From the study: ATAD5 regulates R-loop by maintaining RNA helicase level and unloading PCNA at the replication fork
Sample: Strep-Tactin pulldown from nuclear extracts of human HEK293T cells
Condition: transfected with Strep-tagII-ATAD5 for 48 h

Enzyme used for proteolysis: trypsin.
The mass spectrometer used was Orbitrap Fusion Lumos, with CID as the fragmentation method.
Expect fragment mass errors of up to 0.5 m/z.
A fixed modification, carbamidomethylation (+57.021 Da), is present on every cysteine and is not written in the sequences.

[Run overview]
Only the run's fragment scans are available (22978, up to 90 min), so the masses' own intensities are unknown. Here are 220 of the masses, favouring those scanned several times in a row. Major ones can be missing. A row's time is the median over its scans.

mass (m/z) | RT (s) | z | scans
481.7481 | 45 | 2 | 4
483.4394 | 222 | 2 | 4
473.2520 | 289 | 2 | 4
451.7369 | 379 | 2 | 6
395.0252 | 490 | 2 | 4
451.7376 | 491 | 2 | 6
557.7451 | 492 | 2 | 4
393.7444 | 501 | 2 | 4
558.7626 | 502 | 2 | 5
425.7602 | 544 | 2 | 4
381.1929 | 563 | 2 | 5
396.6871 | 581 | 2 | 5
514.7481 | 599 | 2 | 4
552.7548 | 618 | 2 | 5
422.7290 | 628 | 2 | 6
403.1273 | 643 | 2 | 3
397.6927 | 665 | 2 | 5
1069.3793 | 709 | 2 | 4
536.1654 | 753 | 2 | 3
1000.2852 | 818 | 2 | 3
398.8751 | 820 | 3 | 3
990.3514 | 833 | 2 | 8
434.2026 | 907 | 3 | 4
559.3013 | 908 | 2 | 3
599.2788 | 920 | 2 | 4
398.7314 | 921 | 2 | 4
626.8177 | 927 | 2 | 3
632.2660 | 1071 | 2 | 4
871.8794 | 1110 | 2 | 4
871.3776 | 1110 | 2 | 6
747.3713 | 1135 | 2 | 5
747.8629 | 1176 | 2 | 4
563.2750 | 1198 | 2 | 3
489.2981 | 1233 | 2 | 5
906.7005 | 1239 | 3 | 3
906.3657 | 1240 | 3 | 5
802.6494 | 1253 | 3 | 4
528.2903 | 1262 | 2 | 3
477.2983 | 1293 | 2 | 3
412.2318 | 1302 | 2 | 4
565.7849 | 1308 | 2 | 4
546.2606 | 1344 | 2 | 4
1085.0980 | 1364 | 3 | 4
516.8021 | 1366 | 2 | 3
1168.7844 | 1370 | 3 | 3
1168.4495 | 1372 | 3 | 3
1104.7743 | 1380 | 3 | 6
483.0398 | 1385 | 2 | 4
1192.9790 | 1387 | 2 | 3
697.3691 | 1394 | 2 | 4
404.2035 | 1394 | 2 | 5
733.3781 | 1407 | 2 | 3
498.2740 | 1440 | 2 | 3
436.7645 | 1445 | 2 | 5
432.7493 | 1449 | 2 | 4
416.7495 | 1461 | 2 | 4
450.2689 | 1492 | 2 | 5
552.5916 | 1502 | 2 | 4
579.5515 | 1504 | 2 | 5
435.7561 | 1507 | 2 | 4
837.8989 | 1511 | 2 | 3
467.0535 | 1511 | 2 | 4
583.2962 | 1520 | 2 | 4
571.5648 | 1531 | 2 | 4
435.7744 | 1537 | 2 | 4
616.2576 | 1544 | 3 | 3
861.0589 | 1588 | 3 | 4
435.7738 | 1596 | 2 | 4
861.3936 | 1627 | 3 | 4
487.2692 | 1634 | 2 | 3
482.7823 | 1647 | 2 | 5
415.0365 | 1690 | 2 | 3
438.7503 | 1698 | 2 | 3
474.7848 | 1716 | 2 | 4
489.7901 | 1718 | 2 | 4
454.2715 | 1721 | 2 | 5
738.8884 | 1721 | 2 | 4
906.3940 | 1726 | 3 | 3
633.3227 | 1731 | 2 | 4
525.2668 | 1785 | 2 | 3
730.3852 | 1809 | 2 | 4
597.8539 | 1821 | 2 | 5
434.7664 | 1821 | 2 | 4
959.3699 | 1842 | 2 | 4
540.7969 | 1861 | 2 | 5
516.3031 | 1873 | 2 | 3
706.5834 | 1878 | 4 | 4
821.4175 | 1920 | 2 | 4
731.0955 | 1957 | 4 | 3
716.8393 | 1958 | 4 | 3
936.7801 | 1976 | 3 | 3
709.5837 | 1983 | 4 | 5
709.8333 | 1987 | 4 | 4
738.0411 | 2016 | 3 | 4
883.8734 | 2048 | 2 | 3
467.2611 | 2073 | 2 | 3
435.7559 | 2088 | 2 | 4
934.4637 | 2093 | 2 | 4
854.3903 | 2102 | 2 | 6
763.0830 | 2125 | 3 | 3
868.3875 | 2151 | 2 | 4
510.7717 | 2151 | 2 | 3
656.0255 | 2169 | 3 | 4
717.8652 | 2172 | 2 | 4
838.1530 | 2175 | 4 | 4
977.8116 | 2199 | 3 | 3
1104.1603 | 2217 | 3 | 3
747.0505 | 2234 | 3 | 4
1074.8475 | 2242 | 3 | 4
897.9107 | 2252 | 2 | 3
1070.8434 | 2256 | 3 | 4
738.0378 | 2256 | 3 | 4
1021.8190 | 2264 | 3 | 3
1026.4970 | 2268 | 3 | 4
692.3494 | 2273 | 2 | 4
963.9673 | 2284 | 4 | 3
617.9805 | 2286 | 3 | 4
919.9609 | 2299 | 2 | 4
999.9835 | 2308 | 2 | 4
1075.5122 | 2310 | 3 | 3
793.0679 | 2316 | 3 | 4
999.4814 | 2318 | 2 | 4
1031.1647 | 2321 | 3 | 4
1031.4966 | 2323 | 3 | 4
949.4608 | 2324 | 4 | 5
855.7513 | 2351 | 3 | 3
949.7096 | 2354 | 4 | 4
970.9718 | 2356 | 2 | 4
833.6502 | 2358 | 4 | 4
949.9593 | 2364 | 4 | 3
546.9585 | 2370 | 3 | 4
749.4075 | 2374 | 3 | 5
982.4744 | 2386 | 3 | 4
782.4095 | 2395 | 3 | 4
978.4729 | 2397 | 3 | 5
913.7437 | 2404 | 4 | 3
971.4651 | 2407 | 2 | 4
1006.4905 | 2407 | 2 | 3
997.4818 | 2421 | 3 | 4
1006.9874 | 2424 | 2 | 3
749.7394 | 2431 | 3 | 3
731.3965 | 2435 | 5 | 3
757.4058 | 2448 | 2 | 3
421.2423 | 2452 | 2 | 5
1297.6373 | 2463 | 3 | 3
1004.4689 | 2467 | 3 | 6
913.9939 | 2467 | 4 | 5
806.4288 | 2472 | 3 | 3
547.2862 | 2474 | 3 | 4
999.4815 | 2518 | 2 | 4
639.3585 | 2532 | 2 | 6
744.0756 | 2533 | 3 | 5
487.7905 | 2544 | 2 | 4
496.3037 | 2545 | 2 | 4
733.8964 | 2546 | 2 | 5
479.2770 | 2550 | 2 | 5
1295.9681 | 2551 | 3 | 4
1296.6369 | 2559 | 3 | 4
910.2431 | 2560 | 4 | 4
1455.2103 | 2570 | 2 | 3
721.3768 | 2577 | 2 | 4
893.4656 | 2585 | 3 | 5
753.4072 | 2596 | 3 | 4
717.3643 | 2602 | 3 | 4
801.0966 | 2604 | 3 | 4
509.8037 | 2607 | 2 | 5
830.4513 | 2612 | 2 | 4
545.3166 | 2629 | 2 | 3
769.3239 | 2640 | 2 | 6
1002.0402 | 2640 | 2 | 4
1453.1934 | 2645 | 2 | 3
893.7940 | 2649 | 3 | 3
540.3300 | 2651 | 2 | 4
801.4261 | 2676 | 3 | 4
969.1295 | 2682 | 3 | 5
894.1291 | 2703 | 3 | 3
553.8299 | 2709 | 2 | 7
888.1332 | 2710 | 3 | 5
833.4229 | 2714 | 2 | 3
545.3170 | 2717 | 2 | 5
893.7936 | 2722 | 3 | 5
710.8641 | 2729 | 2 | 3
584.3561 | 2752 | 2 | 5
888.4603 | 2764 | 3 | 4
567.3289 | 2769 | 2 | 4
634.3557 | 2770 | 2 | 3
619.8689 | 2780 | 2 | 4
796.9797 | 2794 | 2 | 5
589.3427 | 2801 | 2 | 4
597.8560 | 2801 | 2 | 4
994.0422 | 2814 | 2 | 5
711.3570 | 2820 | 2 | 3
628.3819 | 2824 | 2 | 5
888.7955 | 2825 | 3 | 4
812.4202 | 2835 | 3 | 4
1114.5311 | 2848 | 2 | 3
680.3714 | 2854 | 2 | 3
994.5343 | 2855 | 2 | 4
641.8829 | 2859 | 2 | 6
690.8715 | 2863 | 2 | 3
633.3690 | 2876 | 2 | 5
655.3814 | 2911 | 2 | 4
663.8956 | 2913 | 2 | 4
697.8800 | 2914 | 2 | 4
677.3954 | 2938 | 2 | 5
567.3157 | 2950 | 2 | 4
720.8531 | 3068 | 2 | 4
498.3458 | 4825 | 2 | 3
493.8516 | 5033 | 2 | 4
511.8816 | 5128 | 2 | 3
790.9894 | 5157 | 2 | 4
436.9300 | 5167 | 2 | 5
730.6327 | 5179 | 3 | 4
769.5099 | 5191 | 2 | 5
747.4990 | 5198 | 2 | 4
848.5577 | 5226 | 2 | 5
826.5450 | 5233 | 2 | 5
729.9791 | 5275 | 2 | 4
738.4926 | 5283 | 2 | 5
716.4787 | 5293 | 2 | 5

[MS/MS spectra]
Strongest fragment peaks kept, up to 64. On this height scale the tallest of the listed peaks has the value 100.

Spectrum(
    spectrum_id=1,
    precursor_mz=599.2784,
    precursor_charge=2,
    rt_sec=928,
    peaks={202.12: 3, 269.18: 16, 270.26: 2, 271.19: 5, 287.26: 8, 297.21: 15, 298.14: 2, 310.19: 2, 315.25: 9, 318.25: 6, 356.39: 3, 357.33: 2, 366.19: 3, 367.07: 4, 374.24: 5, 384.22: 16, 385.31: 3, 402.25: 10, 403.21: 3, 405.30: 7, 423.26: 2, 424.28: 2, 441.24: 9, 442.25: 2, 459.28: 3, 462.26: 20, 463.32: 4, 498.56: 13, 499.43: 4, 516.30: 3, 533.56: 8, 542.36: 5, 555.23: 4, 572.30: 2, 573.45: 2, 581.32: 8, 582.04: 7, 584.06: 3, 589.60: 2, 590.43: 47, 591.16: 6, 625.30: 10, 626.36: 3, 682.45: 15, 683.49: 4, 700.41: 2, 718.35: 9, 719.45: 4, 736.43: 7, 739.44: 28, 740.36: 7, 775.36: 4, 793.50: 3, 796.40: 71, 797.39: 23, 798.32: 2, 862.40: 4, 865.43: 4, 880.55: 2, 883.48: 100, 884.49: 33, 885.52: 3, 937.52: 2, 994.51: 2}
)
What each peak is: 318.25: y4+; 405.30: y5+; 462.26: y6+; 625.30: y7+; 682.45: y8+; 739.44: y9+; 796.40: y10+; 883.48: y11+; 542.36: y13++; 202.12: b3+; 315.25: b4+; 402.25: b5+; 459.28: b6+; 516.30: b7+; 573.45: b8+; 736.43: b9+; 793.50: b10+; 880.55: b11+; 937.52: b12+; 994.51: b13+; 865.43: y11-H2O+; 297.21: b4-H2O+; 384.22: b5-H2O+; 441.24: b6-H2O+; 555.23: b8-H2O+; 718.35: b9-H2O+; 775.36: b10-H2O+; 862.40: b11-H2O+; 287.26: a4+; 374.24: a5+; 590.43: precursor-H2O++; 385.31: b5-H2O+ 13C; 403.21: b5+ 13C; 463.32: y6+ 13C; 626.36: y7+ 13C; 683.49: y8+ 13C; 719.45: b9-H2O+ 13C; 740.36: y9+ 13C; 797.39: y10+ 13C; 884.49: y11+ 13C
Peptide: GGSISGGGYGSGGGK
Confidence: confident

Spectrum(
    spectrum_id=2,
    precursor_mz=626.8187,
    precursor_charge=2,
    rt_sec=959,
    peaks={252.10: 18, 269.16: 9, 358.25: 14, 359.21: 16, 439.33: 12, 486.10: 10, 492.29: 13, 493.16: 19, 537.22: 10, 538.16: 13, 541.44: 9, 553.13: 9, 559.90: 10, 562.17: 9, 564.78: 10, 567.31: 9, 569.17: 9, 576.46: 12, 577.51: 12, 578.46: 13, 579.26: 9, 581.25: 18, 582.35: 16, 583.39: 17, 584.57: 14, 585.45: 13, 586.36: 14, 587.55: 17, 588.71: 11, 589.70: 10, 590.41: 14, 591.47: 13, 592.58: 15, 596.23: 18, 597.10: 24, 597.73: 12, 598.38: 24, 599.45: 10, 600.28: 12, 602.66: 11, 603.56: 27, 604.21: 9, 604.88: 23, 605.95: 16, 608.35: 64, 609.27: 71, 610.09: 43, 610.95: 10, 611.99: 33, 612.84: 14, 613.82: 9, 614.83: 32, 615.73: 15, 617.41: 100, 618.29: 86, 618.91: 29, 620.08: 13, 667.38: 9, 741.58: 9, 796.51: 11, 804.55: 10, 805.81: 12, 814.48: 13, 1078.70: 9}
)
What each peak is: 667.38: y5+; 586.36: b5+; 814.48: b7+; 569.17: b5-NH3+; 439.33: y3+ or b4-H2O+; 796.51: y6+ or b7-H2O+; 617.41: precursor-H2O++
Peptide: RTAQEVETYR
Confidence: fairly confident

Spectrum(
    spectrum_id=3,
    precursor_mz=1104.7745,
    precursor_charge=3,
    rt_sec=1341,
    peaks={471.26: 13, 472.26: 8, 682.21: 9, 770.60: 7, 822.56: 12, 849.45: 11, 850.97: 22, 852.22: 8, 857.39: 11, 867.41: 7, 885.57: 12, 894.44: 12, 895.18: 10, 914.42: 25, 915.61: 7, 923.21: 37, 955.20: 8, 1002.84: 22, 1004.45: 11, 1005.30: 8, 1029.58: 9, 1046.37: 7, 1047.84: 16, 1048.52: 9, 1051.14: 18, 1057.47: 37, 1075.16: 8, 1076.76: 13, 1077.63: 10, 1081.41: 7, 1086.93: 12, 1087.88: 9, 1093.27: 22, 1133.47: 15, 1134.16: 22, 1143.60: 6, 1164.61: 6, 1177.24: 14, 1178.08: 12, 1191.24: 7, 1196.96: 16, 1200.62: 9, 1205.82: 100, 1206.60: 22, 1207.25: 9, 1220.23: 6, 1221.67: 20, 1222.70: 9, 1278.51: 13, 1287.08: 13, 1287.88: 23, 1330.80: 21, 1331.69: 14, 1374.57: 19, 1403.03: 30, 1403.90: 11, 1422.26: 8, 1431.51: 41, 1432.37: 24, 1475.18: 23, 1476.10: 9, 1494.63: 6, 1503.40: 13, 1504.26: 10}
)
What each peak is: 770.60: y8+; 857.39: y9+; 914.42: y10+; 1164.61: y12+; 1221.67: y13+; 822.56: y19++; 850.97: y20++; 894.44: y21++; 923.21: y22++; 1004.45: y23++; 1076.76: y25++; 1177.24: y28++; 1205.82: y29++; 1287.08: y30++; 1330.80: y31++; 1403.03: y33++; 1503.40: y36++; 1002.84: y36+++; 1046.37: b26++; 1075.16: b27++; 1029.58: b12-H2O+; 1143.60: b14-H2O+; 1191.24: b29-H2O++; 885.57: y21-H2O++ or b10-H2O+; 1133.47: y27++ or a14+; 1431.51: y34++ or b35++; 915.61: y10+ 13C; 1222.70: y13+ 13C
Peptide: GSYGSGGSSYGSGGGSYGSGGGGGGHGSYGSGSSSGGYR
Confidence: confident

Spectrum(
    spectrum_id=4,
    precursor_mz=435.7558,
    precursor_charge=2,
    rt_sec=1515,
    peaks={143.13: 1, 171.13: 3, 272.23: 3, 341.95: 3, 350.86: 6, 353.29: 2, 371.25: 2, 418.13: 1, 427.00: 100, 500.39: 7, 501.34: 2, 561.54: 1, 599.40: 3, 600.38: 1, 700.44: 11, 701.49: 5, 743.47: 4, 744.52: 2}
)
What each peak is: 272.23: y2+; 371.25: y3+; 500.39: b5+; 599.40: b6+; 353.29: y3-H2O+; 171.13: a2+; 427.00: precursor-H2O++; 501.34: b5+ 13C; 600.38: b6+ 13C
Peptide: VVDVSVPR
Confidence: leaning
Other contenders: VDLATVPR (doubtful)
Another sequence also explains some of the peaks.

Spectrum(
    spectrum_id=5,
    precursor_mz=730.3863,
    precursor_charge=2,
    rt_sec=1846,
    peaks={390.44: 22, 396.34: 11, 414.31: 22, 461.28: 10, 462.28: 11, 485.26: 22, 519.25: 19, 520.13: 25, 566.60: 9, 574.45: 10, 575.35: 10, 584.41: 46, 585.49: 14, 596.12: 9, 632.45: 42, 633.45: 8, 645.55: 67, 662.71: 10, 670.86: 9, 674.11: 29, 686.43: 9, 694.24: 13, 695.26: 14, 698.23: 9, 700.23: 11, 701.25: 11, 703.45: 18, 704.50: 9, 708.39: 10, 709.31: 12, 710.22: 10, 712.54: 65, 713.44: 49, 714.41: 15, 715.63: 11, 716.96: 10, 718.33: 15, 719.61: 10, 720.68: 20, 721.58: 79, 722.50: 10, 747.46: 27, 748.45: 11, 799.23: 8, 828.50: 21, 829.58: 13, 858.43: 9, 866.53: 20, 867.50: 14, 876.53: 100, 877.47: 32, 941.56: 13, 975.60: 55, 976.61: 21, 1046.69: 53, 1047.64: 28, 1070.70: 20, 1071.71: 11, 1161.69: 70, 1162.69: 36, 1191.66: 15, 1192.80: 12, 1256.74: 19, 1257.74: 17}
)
What each peak is: 390.44: y4+; 519.25: y5+; 632.45: y6+; 747.46: y7+; 876.53: y8+; 975.60: y9+; 1046.69: y10+; 1161.69: y11+; 645.55: y12++; 674.11: y13++; 414.31: b4+; 485.26: b5+; 584.41: b6+; 828.50: b8+; 941.56: b9+; 1070.70: b10+; 1256.74: b12+; 396.34: b4-H2O+; 721.58: precursor-H2O++; 585.49: b6+ 13C; 633.45: y6+ 13C; 748.45: y7+ 13C; 829.58: b8+ 13C; 877.47: y8+ 13C; 976.61: y9+ 13C; 1047.64: y10+ 13C; 1071.71: b10+ 13C; 1162.69: y11+ 13C; 1257.74: b12+ 13C
Peptide: LGKDAVEDLESVGK
Confidence: confident

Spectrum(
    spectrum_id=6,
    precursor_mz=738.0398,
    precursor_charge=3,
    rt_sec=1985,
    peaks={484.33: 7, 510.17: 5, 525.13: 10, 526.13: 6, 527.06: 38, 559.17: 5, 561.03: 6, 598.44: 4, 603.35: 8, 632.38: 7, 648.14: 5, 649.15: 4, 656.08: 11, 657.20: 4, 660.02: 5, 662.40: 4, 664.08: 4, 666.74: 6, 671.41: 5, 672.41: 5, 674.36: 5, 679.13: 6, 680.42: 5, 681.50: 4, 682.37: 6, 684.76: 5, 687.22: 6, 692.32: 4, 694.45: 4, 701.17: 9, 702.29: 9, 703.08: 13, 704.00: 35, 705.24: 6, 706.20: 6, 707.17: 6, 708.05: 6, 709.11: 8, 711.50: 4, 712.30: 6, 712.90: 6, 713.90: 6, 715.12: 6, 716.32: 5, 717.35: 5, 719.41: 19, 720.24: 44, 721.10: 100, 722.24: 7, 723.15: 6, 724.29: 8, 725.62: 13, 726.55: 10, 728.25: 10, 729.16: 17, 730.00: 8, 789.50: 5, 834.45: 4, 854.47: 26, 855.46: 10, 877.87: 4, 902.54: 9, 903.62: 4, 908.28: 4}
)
What each peak is: 725.62: y6+; 854.47: y7+; 656.08: y11++; 789.50: b7+; 902.54: b8+; 855.46: y7+ 13C; 903.62: b8+ 13C
Peptide: SKELTTEIDNNIEQISSYK
Confidence: confident

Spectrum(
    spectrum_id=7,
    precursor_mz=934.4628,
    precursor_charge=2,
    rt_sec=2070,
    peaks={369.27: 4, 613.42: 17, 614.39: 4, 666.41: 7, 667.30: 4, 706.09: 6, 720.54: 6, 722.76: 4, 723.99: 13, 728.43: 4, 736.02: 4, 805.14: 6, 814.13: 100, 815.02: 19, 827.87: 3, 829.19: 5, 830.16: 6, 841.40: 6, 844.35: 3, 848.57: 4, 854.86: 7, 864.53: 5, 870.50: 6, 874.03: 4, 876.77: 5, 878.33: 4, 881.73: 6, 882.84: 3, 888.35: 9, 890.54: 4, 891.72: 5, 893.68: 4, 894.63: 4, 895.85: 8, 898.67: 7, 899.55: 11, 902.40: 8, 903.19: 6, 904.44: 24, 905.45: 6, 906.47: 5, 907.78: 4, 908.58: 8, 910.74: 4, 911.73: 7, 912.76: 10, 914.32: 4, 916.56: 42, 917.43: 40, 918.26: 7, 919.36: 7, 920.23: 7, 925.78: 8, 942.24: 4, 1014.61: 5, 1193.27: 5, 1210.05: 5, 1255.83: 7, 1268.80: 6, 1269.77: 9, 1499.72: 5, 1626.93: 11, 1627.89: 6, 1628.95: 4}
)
What each peak is: 369.27: y3+; 613.42: y5+; 728.43: y6+; 841.40: y7+; 1268.80: y11+; 1626.93: y15+; 814.13: y15++; 1255.83: b12+; 1499.72: b14+; 910.74: y8-H2O+; 911.73: y8-NH3+; 925.78: precursor-H2O++; 614.39: y5+ 13C; 1627.89: y15+ 13C
Peptide: LQPSSSPENSLDPFPPR
Confidence: fairly confident

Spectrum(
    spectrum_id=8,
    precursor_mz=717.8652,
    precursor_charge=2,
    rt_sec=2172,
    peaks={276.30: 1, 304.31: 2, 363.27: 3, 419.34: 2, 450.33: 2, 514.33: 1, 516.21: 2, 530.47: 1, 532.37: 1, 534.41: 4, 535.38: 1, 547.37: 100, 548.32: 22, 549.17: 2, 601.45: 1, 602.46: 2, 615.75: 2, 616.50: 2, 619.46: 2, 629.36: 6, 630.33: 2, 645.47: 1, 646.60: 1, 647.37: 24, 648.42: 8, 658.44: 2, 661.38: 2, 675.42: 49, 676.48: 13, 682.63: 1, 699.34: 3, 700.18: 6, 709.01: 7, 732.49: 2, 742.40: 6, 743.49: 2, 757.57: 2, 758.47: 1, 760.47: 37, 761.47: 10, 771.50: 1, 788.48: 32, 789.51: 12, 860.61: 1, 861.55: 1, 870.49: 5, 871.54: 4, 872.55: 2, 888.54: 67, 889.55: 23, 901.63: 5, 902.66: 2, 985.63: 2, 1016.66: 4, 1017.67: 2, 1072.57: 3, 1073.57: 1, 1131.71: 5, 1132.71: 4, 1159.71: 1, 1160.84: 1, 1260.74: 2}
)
What each peak is: 363.27: y3+; 450.33: y4+; 547.37: y5+; 675.42: y6+; 788.48: y7+; 901.63: y8+; 1016.66: y9+; 304.31: b3+; 534.41: b5+; 647.37: b6+; 760.47: b7+; 888.54: b8+; 985.63: b9+; 1072.57: b10+; 516.21: b5-H2O+; 629.36: b6-H2O+; 742.40: b7-H2O+; 870.49: b8-H2O+; 619.46: a6+; 732.49: a7+; 709.01: precursor-H2O++; 535.38: b5+ 13C; 548.32: y5+ 13C; 630.33: b6-H2O+ 13C; 648.42: b6+ 13C; 676.48: y6+ 13C; 743.49: b7-H2O+ 13C; 761.47: b7+ 13C; 789.51: y7+ 13C; 889.55: b8+ 13C; 902.66: y8+ 13C; 1017.67: y9+ 13C; 1073.57: b10+ 13C
Peptide: GFVDDIIQPSSTR
Confidence: confident

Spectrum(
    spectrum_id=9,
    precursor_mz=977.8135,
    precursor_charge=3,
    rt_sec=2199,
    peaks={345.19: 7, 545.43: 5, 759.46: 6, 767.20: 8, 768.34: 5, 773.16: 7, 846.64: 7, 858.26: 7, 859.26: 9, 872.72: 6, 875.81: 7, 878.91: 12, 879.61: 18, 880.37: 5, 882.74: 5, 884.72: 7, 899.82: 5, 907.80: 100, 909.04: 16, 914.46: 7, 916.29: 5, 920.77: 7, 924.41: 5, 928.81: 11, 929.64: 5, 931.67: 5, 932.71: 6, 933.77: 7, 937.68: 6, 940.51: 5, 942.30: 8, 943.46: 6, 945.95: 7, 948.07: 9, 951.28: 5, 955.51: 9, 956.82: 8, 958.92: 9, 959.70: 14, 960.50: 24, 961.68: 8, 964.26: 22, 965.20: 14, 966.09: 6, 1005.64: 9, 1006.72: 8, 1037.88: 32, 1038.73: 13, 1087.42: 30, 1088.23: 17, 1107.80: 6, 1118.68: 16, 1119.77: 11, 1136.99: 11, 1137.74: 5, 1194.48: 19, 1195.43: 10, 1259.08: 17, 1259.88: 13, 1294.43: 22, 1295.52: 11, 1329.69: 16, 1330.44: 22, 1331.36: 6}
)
What each peak is: 773.16: y14++; 878.91: y16++; 907.80: y17++; 964.26: y18++; 1037.88: y19++; 1087.42: y20++; 1136.99: y21++; 1194.48: y22++; 1259.08: y23++; 1294.43: y24++; 1329.69: y25++; 545.43: b5+; 858.26: b8+; 1118.68: b10+; 960.50: b18-H2O++; 1119.77: b10+ 13C
Peptide: CLAAEDVVFIGPDTHAIQAM(+15.99)GDKIESK
Confidence: fairly confident

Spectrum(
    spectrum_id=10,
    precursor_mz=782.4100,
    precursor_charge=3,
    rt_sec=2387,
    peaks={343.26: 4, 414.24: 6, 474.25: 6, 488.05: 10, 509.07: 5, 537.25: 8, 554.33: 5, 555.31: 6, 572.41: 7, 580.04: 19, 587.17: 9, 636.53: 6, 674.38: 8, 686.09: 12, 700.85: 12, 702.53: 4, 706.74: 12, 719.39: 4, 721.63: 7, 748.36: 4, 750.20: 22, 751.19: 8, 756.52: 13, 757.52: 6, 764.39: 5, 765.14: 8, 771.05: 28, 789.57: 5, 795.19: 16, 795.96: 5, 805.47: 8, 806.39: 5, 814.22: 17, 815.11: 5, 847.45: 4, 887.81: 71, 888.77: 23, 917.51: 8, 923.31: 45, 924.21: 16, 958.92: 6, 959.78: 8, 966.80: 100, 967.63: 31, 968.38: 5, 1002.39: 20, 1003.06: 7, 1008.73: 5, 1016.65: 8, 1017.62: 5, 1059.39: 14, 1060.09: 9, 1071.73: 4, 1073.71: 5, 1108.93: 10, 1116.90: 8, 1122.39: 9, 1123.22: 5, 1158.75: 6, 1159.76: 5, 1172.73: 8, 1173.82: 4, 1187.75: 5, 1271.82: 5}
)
What each peak is: 674.38: y6+; 488.05: y8++; 1071.73: y9+; 1158.75: y10+; 580.04: y10++; 1271.82: y11+; 636.53: y11++; 686.09: y12++; 721.63: y13++; 750.20: y14++; 814.22: y15++; 887.81: y16++; 923.31: y17++; 966.80: y18++; 1002.39: y19++; 1059.39: y20++; 706.74: y20+++; 343.26: b3+; 414.24: b4+; 572.41: b6+; 719.39: b7+; 847.45: b8+; 1187.75: b12+; 554.33: b6-H2O+; 555.31: b6-NH3+; 1159.76: y10+ 13C
Peptide: LDNASAFQGAVISPHYDSLLVK
Confidence: confident

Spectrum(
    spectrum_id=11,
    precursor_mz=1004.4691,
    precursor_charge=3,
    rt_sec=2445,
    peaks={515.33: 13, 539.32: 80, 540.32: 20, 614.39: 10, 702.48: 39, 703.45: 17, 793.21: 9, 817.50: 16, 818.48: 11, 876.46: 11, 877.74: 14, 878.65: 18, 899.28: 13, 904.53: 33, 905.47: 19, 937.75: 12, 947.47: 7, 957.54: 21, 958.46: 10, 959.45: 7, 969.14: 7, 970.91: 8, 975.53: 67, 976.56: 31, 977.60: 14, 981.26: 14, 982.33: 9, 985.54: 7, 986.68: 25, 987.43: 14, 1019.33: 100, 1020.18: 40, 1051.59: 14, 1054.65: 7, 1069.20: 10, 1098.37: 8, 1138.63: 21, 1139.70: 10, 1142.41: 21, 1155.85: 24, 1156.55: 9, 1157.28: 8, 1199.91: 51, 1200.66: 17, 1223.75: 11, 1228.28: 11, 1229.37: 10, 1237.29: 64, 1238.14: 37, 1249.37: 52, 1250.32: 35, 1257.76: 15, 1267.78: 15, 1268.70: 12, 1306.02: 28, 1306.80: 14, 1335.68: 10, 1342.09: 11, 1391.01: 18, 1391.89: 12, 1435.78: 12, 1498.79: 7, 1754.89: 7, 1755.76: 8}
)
What each peak is: 539.32: y5+; 702.48: y6+; 817.50: y7+; 904.53: y8+; 1051.59: y9+; 1138.63: y10+; 1267.78: y11+; 1754.89: y15+; 970.91: y17++; 1019.33: y18++; 1142.41: y20++; 1199.91: y21++; 1249.37: y22++; 1306.02: y23++; 515.33: b6+; 614.39: b7+; 876.46: b9+; 975.53: b10+; 1257.76: b13+; 937.75: b18++; 981.26: b19++; 1098.37: b21++; 1155.85: b22++; 1237.29: b23++; 1391.01: b26++; 957.54: b10-H2O+; 1228.28: b23-H2O++; 947.47: a10+; 540.32: y5+ 13C; 703.45: y6+ 13C; 818.48: y7+ 13C; 905.47: y8+ 13C; 958.46: b10-H2O+ 13C; 976.56: b10+ 13C; 1139.70: y10+ 13C; 1268.70: y11+ 13C; 1755.76: y15+ 13C
Peptide: SGDAAIVDM(+15.99)VPGKPMCVESFSDYPPLGR
Confidence: confident

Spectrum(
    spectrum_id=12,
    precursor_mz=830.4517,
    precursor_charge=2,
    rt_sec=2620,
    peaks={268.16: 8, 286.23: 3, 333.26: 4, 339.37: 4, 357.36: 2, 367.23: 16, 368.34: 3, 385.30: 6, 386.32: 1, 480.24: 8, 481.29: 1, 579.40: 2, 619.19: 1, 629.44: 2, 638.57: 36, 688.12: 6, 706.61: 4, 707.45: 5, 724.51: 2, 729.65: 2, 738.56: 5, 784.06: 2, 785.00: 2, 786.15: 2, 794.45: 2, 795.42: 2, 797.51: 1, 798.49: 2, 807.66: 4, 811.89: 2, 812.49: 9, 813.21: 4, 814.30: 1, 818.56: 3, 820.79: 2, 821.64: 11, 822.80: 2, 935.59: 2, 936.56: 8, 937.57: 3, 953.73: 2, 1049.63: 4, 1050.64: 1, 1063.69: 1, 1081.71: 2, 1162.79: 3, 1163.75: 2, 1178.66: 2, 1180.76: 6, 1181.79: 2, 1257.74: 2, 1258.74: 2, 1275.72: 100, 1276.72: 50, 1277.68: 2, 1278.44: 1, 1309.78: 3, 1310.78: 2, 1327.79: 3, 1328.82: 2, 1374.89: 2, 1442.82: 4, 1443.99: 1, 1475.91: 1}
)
What each peak is: 333.26: y3+; 480.24: y4+; 579.40: y5+; 707.45: y6+; 936.56: y8+; 1049.63: y9+; 1275.72: y11+; 638.57: y11++; 688.12: y12++; 738.56: y13++; 286.23: b3+; 385.30: b4+; 724.51: b7+; 1180.76: b11+; 1327.79: b12+; 1442.82: b13+; 818.56: y7-NH3+; 268.16: b3-H2O+; 367.23: b4-H2O+; 706.61: b7-H2O+; 807.66: b8-H2O+; 1162.79: b11-H2O+; 1309.78: b12-H2O+; 821.64: precursor-H2O++; 368.34: b4-H2O+ 13C; 386.32: b4+ 13C; 481.29: y4+ 13C; 937.57: y8+ 13C; 1050.64: y9+ 13C; 1181.79: b11+ 13C; 1276.72: y11+ 13C; 1328.82: b12+ 13C; 1443.99: b13+ 13C
Peptide: ALTVPELTQQVFDAK
Confidence: confident

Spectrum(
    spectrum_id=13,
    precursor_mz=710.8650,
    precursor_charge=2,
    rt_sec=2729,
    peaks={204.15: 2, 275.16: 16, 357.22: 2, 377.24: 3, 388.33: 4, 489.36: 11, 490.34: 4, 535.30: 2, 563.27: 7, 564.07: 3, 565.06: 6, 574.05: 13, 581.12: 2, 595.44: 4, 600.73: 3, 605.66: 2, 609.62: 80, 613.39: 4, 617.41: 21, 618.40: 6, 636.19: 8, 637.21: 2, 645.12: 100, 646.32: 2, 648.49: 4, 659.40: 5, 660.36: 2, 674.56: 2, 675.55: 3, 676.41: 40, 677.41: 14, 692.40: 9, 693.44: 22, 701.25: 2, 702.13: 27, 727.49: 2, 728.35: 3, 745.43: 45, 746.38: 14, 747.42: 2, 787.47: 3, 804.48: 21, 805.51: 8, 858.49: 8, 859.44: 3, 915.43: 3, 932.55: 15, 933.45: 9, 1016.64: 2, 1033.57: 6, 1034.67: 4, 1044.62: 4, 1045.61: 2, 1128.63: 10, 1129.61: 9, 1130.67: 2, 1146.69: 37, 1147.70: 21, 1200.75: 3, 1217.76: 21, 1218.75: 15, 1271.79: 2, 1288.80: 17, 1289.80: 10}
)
What each peak is: 204.15: y2+; 275.16: y3+; 388.33: y4+; 489.36: y5+; 617.41: y6+; 745.43: y7+; 858.49: y8+; 1044.62: y9+; 377.24: b3+; 563.27: b4+; 676.41: b5+; 804.48: b6+; 932.55: b7+; 1033.57: b8+; 1146.69: b9+; 1217.76: b10+; 1288.80: b11+; 727.49: y7-H2O+; 728.35: y7-NH3+; 659.40: b5-NH3+; 787.47: b6-NH3+; 915.43: b7-NH3+; 1016.64: b8-NH3+; 1128.63: b9-H2O+; 1200.75: b10-NH3+; 1271.79: b11-NH3+; 535.30: a4+; 648.49: a5+; 702.13: precursor-H2O++; 490.34: y5+ 13C; 618.40: y6+ 13C; 660.36: b5-NH3+ 13C; 677.41: b5+ 13C; 746.38: y7+ 13C; 805.51: b6+ 13C; 859.44: y8+ 13C; 933.45: b7+ 13C; 1034.67: b8+ 13C; 1045.61: y9+ 13C; 1147.70: b9+ 13C; 1218.75: b10+ 13C; 1289.80: b11+ 13C
Peptide: YVNWIQQTIAAN
Confidence: confident

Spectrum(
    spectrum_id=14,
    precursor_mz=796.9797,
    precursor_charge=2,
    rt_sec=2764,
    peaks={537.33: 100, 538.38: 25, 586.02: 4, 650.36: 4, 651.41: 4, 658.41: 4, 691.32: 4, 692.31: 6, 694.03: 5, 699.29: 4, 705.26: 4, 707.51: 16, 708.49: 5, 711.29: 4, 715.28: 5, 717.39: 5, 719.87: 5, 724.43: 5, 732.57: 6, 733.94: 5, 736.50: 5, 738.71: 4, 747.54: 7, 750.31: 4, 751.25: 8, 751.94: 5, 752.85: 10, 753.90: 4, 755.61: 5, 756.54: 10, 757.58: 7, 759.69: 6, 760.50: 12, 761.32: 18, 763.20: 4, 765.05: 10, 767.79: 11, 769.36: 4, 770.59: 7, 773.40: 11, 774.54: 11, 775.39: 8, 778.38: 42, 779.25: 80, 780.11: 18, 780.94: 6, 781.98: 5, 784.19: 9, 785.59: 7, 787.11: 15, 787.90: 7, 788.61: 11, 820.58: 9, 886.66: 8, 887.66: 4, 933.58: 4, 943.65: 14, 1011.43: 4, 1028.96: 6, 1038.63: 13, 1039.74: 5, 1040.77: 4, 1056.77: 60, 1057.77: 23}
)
What each peak is: 537.33: y5+; 707.51: y7+; 820.58: y8+; 933.58: y9+; 773.40: b7+; 886.66: b8+; 943.65: b9+; 1056.77: b10+; 755.61: b7-H2O+; 756.54: b7-NH3+; 1038.63: b10-H2O+; 538.38: y5+ 13C; 708.49: y7+ 13C; 887.66: b8+ 13C; 1057.77: b10+ 13C
Peptide: LLGQFTLIGIPPAPR
Confidence: fairly confident

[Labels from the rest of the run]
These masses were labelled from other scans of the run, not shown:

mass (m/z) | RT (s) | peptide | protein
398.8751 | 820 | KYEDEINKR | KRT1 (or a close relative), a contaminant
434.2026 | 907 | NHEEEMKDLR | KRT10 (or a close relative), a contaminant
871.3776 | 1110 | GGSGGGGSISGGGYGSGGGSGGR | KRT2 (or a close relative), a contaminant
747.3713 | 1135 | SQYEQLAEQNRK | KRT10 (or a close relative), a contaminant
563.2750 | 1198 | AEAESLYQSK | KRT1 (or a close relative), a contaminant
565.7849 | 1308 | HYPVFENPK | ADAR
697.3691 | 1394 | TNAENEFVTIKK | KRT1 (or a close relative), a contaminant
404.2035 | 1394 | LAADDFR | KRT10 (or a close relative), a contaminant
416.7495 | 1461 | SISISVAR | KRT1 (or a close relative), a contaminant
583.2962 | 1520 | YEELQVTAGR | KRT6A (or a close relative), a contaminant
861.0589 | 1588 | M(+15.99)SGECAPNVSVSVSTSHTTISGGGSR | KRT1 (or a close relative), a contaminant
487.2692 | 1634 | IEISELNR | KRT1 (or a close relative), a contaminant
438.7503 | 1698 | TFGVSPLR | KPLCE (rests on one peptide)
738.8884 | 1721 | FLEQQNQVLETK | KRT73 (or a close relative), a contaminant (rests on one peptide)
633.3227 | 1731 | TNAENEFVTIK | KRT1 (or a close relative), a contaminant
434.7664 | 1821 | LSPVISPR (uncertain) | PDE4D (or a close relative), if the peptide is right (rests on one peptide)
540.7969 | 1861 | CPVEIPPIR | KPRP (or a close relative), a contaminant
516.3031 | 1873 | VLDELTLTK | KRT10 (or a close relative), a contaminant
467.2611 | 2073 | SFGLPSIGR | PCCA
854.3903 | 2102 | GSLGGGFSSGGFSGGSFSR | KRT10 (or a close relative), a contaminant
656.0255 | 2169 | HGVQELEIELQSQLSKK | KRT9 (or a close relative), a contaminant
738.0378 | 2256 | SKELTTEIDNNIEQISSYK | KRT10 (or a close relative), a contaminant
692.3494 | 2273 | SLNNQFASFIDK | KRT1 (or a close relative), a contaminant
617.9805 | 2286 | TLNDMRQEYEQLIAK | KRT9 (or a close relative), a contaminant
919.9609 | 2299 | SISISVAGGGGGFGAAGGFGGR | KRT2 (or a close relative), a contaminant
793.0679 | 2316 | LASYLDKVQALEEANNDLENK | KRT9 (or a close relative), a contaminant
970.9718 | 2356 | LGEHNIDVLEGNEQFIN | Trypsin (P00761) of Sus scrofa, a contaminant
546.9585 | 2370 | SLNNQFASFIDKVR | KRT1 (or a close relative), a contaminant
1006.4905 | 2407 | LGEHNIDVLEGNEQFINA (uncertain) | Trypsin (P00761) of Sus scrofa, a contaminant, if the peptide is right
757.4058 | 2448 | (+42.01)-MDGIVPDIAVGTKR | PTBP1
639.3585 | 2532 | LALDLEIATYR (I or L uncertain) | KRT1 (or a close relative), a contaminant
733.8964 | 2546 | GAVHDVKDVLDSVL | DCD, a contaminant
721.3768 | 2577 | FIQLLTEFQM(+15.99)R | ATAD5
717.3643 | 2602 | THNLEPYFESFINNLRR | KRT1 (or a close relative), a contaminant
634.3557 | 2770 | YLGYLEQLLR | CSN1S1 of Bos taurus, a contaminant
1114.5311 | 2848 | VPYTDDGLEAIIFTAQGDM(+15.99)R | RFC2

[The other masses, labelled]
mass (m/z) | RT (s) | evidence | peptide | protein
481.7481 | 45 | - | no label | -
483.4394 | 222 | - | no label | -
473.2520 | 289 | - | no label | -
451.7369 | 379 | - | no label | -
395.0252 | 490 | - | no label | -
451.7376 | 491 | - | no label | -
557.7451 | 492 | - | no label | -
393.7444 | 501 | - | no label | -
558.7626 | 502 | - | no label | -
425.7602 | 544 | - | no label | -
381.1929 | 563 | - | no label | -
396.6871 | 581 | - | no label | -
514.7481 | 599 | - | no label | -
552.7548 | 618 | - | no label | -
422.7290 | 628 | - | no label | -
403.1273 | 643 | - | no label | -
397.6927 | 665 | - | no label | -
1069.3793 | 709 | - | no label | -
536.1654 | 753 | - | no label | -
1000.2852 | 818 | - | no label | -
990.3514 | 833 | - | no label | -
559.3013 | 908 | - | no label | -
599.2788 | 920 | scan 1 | GGSISGGGYGSGGGK | KRT2 (or a close relative), a contaminant
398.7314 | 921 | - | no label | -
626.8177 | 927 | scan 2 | RTAQEVETYR | DDX5
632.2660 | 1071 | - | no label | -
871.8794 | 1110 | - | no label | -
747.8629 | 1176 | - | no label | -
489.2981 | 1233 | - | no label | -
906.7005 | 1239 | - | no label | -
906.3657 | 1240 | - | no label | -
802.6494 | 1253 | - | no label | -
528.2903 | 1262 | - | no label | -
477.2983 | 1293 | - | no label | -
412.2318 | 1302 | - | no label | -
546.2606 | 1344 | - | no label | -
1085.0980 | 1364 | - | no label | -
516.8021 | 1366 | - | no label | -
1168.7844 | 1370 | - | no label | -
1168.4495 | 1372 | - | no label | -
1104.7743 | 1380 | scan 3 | GSYGSGGSSYGSGGGSYGSGGGGGGHGSYGSGSSSGGYR | KRT1 (or a close relative), a contaminant
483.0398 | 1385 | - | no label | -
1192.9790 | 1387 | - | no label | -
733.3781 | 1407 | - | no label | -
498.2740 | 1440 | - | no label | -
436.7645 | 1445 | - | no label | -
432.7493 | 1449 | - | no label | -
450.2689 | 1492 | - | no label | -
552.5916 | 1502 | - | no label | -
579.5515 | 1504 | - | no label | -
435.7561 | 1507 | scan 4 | VVDVSVPR (uncertain) | SERPINA12, if the peptide is right
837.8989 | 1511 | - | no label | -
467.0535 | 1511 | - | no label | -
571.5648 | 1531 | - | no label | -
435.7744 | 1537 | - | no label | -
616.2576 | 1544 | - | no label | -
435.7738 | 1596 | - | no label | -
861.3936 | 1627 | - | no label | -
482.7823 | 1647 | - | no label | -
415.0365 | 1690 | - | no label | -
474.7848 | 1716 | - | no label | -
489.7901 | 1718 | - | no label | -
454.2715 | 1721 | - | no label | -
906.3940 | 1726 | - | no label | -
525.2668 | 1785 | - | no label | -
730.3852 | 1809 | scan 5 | LGKDAVEDLESVGK | DCD, a contaminant
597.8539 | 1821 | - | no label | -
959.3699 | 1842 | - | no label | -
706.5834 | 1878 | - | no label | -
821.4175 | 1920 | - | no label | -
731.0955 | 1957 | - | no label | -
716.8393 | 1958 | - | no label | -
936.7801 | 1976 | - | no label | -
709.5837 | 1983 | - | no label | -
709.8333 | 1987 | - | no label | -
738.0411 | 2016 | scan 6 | SKELTTEIDNNIEQISSYK | KRT10 (or a close relative), a contaminant
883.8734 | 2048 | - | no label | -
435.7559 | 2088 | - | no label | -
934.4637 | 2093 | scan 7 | LQPSSSPENSLDPFPPR | ATXN2L
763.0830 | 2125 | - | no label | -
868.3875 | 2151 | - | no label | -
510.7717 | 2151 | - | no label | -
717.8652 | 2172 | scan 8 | GFVDDIIQPSSTR | PCCB
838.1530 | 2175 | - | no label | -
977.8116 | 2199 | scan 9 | CLAAEDVVFIGPDTHAIQAM(+15.99)GDKIESK | PCCA
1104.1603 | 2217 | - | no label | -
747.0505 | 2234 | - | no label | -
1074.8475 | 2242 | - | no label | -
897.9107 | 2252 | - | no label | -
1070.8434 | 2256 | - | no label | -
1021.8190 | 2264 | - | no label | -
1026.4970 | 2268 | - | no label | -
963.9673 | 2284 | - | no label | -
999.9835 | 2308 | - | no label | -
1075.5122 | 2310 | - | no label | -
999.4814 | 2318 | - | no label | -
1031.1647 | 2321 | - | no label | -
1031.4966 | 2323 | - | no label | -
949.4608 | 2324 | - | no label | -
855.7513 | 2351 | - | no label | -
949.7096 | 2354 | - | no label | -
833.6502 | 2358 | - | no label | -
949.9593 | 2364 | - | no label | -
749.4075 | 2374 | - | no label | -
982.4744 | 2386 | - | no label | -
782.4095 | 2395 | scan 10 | LDNASAFQGAVISPHYDSLLVK | PC
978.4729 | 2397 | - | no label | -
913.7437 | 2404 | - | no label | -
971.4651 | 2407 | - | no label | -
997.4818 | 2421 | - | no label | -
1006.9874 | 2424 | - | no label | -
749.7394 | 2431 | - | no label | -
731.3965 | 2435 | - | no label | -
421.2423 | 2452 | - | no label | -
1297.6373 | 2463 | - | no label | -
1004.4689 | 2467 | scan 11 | SGDAAIVDM(+15.99)VPGKPMCVESFSDYPPLGR | EEF1A1 (or a close relative)
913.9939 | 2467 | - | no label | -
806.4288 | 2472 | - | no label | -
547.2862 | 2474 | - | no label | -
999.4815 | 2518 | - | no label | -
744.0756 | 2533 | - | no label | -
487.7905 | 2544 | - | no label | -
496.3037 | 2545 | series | probably an ethoxylated polymer, in a series 44.026 Da apart in neutral mass | -
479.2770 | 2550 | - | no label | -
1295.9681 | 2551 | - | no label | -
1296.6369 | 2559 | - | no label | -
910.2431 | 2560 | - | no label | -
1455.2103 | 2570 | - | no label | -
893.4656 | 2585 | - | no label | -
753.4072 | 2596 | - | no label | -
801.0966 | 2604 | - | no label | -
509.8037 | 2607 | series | probably an ethoxylated polymer, in a series 44.026 Da apart in neutral mass | -
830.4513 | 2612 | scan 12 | ALTVPELTQQVFDAK | TUBB
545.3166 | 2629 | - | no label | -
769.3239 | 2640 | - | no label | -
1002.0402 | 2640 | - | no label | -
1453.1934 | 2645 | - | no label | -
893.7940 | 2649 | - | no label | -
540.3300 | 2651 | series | probably an ethoxylated polymer, in a series 44.026 Da apart in neutral mass | -
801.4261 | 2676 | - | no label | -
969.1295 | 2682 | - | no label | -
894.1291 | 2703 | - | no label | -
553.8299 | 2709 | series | probably an ethoxylated polymer, in a series 44.026 Da apart in neutral mass | -
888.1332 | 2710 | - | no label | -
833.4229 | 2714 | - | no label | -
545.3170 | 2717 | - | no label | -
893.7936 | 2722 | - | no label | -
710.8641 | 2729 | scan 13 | YVNWIQQTIAAN | Trypsin (P00761) of Sus scrofa, a contaminant
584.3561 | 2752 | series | probably an ethoxylated polymer, in a series 44.026 Da apart in neutral mass | -
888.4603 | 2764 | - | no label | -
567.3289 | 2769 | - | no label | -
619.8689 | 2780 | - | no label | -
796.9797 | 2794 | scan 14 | LLGQFTLIGIPPAPR | HSPA9
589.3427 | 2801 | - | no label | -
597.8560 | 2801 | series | probably an ethoxylated polymer, in a series 44.026 Da apart in neutral mass | -
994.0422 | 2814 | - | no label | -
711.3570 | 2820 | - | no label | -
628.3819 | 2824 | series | probably an ethoxylated polymer, in a series 44.026 Da apart in neutral mass | -
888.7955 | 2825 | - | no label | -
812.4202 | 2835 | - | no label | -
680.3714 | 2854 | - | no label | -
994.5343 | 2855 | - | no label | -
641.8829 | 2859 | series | probably an ethoxylated polymer, in a series 44.026 Da apart in neutral mass | -
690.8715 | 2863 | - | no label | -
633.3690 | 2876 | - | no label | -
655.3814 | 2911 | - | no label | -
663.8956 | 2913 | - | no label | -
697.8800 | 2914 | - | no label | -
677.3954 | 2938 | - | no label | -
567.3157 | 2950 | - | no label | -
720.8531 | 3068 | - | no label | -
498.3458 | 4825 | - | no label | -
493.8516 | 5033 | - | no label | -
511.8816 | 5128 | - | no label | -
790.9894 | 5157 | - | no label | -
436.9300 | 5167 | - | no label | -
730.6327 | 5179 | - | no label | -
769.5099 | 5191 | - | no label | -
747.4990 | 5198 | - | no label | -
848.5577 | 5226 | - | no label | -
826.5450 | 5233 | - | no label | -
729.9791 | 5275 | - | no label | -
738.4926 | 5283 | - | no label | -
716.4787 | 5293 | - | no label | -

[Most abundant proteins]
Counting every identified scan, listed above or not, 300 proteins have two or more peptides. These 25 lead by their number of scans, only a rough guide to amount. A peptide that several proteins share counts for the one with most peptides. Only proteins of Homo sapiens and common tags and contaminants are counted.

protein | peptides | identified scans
Keratin, type II cytoskeletal 1 (KRT1, P04264), a common contaminant | 72 | 260
Keratin, type I cytoskeletal 9 (KRT9, P35527), a common contaminant | 52 | 203
ATPase family AAA domain-containing protein 5 (ATAD5, Q96QE3) | 91 | 157
Acetyl-CoA carboxylase 1 (ACACA, Q13085) | 82 | 140
Keratin, type I cytoskeletal 10 (KRT10, P13645), a common contaminant | 49 | 139
Keratin, type II cytoskeletal 2 epidermal (KRT2, P35908), a common contaminant | 53 | 126
Pyruvate carboxylase, mitochondrial (PC, P11498) | 58 | 124
Trypsin (P00761, Sus scrofa), a common contaminant | 12 | 112
Propionyl-CoA carboxylase alpha chain, mitochondrial (PCCA, P05165) | 44 | 103
Heterogeneous nuclear ribonucleoprotein M (HNRNPM, P52272) | 34 | 59
Propionyl-CoA carboxylase beta chain, mitochondrial (PCCB, P05166) | 29 | 56
Heat shock cognate 71 kDa protein (HSPA8, P11142) | 30 | 55
Keratin, type II cytoskeletal 5 (KRT5, P13647), a common contaminant | 26 | 41
Replication factor C subunit 2 (RFC2, P35250) | 21 | 41
Replication factor C subunit 4 (RFC4, P35249) | 28 | 40
Probable ATP-dependent RNA helicase DDX5 (DDX5, P17844) | 27 | 39
Keratin, type I cytoskeletal 14 (KRT14, P02533), a common contaminant | 25 | 39
DNA-dependent protein kinase catalytic subunit (PRKDC, P78527) | 37 | 38
Double-stranded RNA-specific adenosine deaminase (ADAR, P55265) | 27 | 38
Heat shock 70 kDa protein 1A (HSPA1A, P0DMV8) | 21 | 38
Desmoplakin (DSP, P15924) | 30 | 37
Elongation factor 1-alpha 1 (EEF1A1, P68104) (or a close relative) | 18 | 35
Stress-70 protein, mitochondrial (HSPA9, P38646) | 21 | 33
DNA replication licensing factor MCM3 (MCM3, P25205) | 26 | 31
Methylcrotonoyl-CoA carboxylase beta chain, mitochondrial (MCCC2, Q9HCC0) | 20 | 29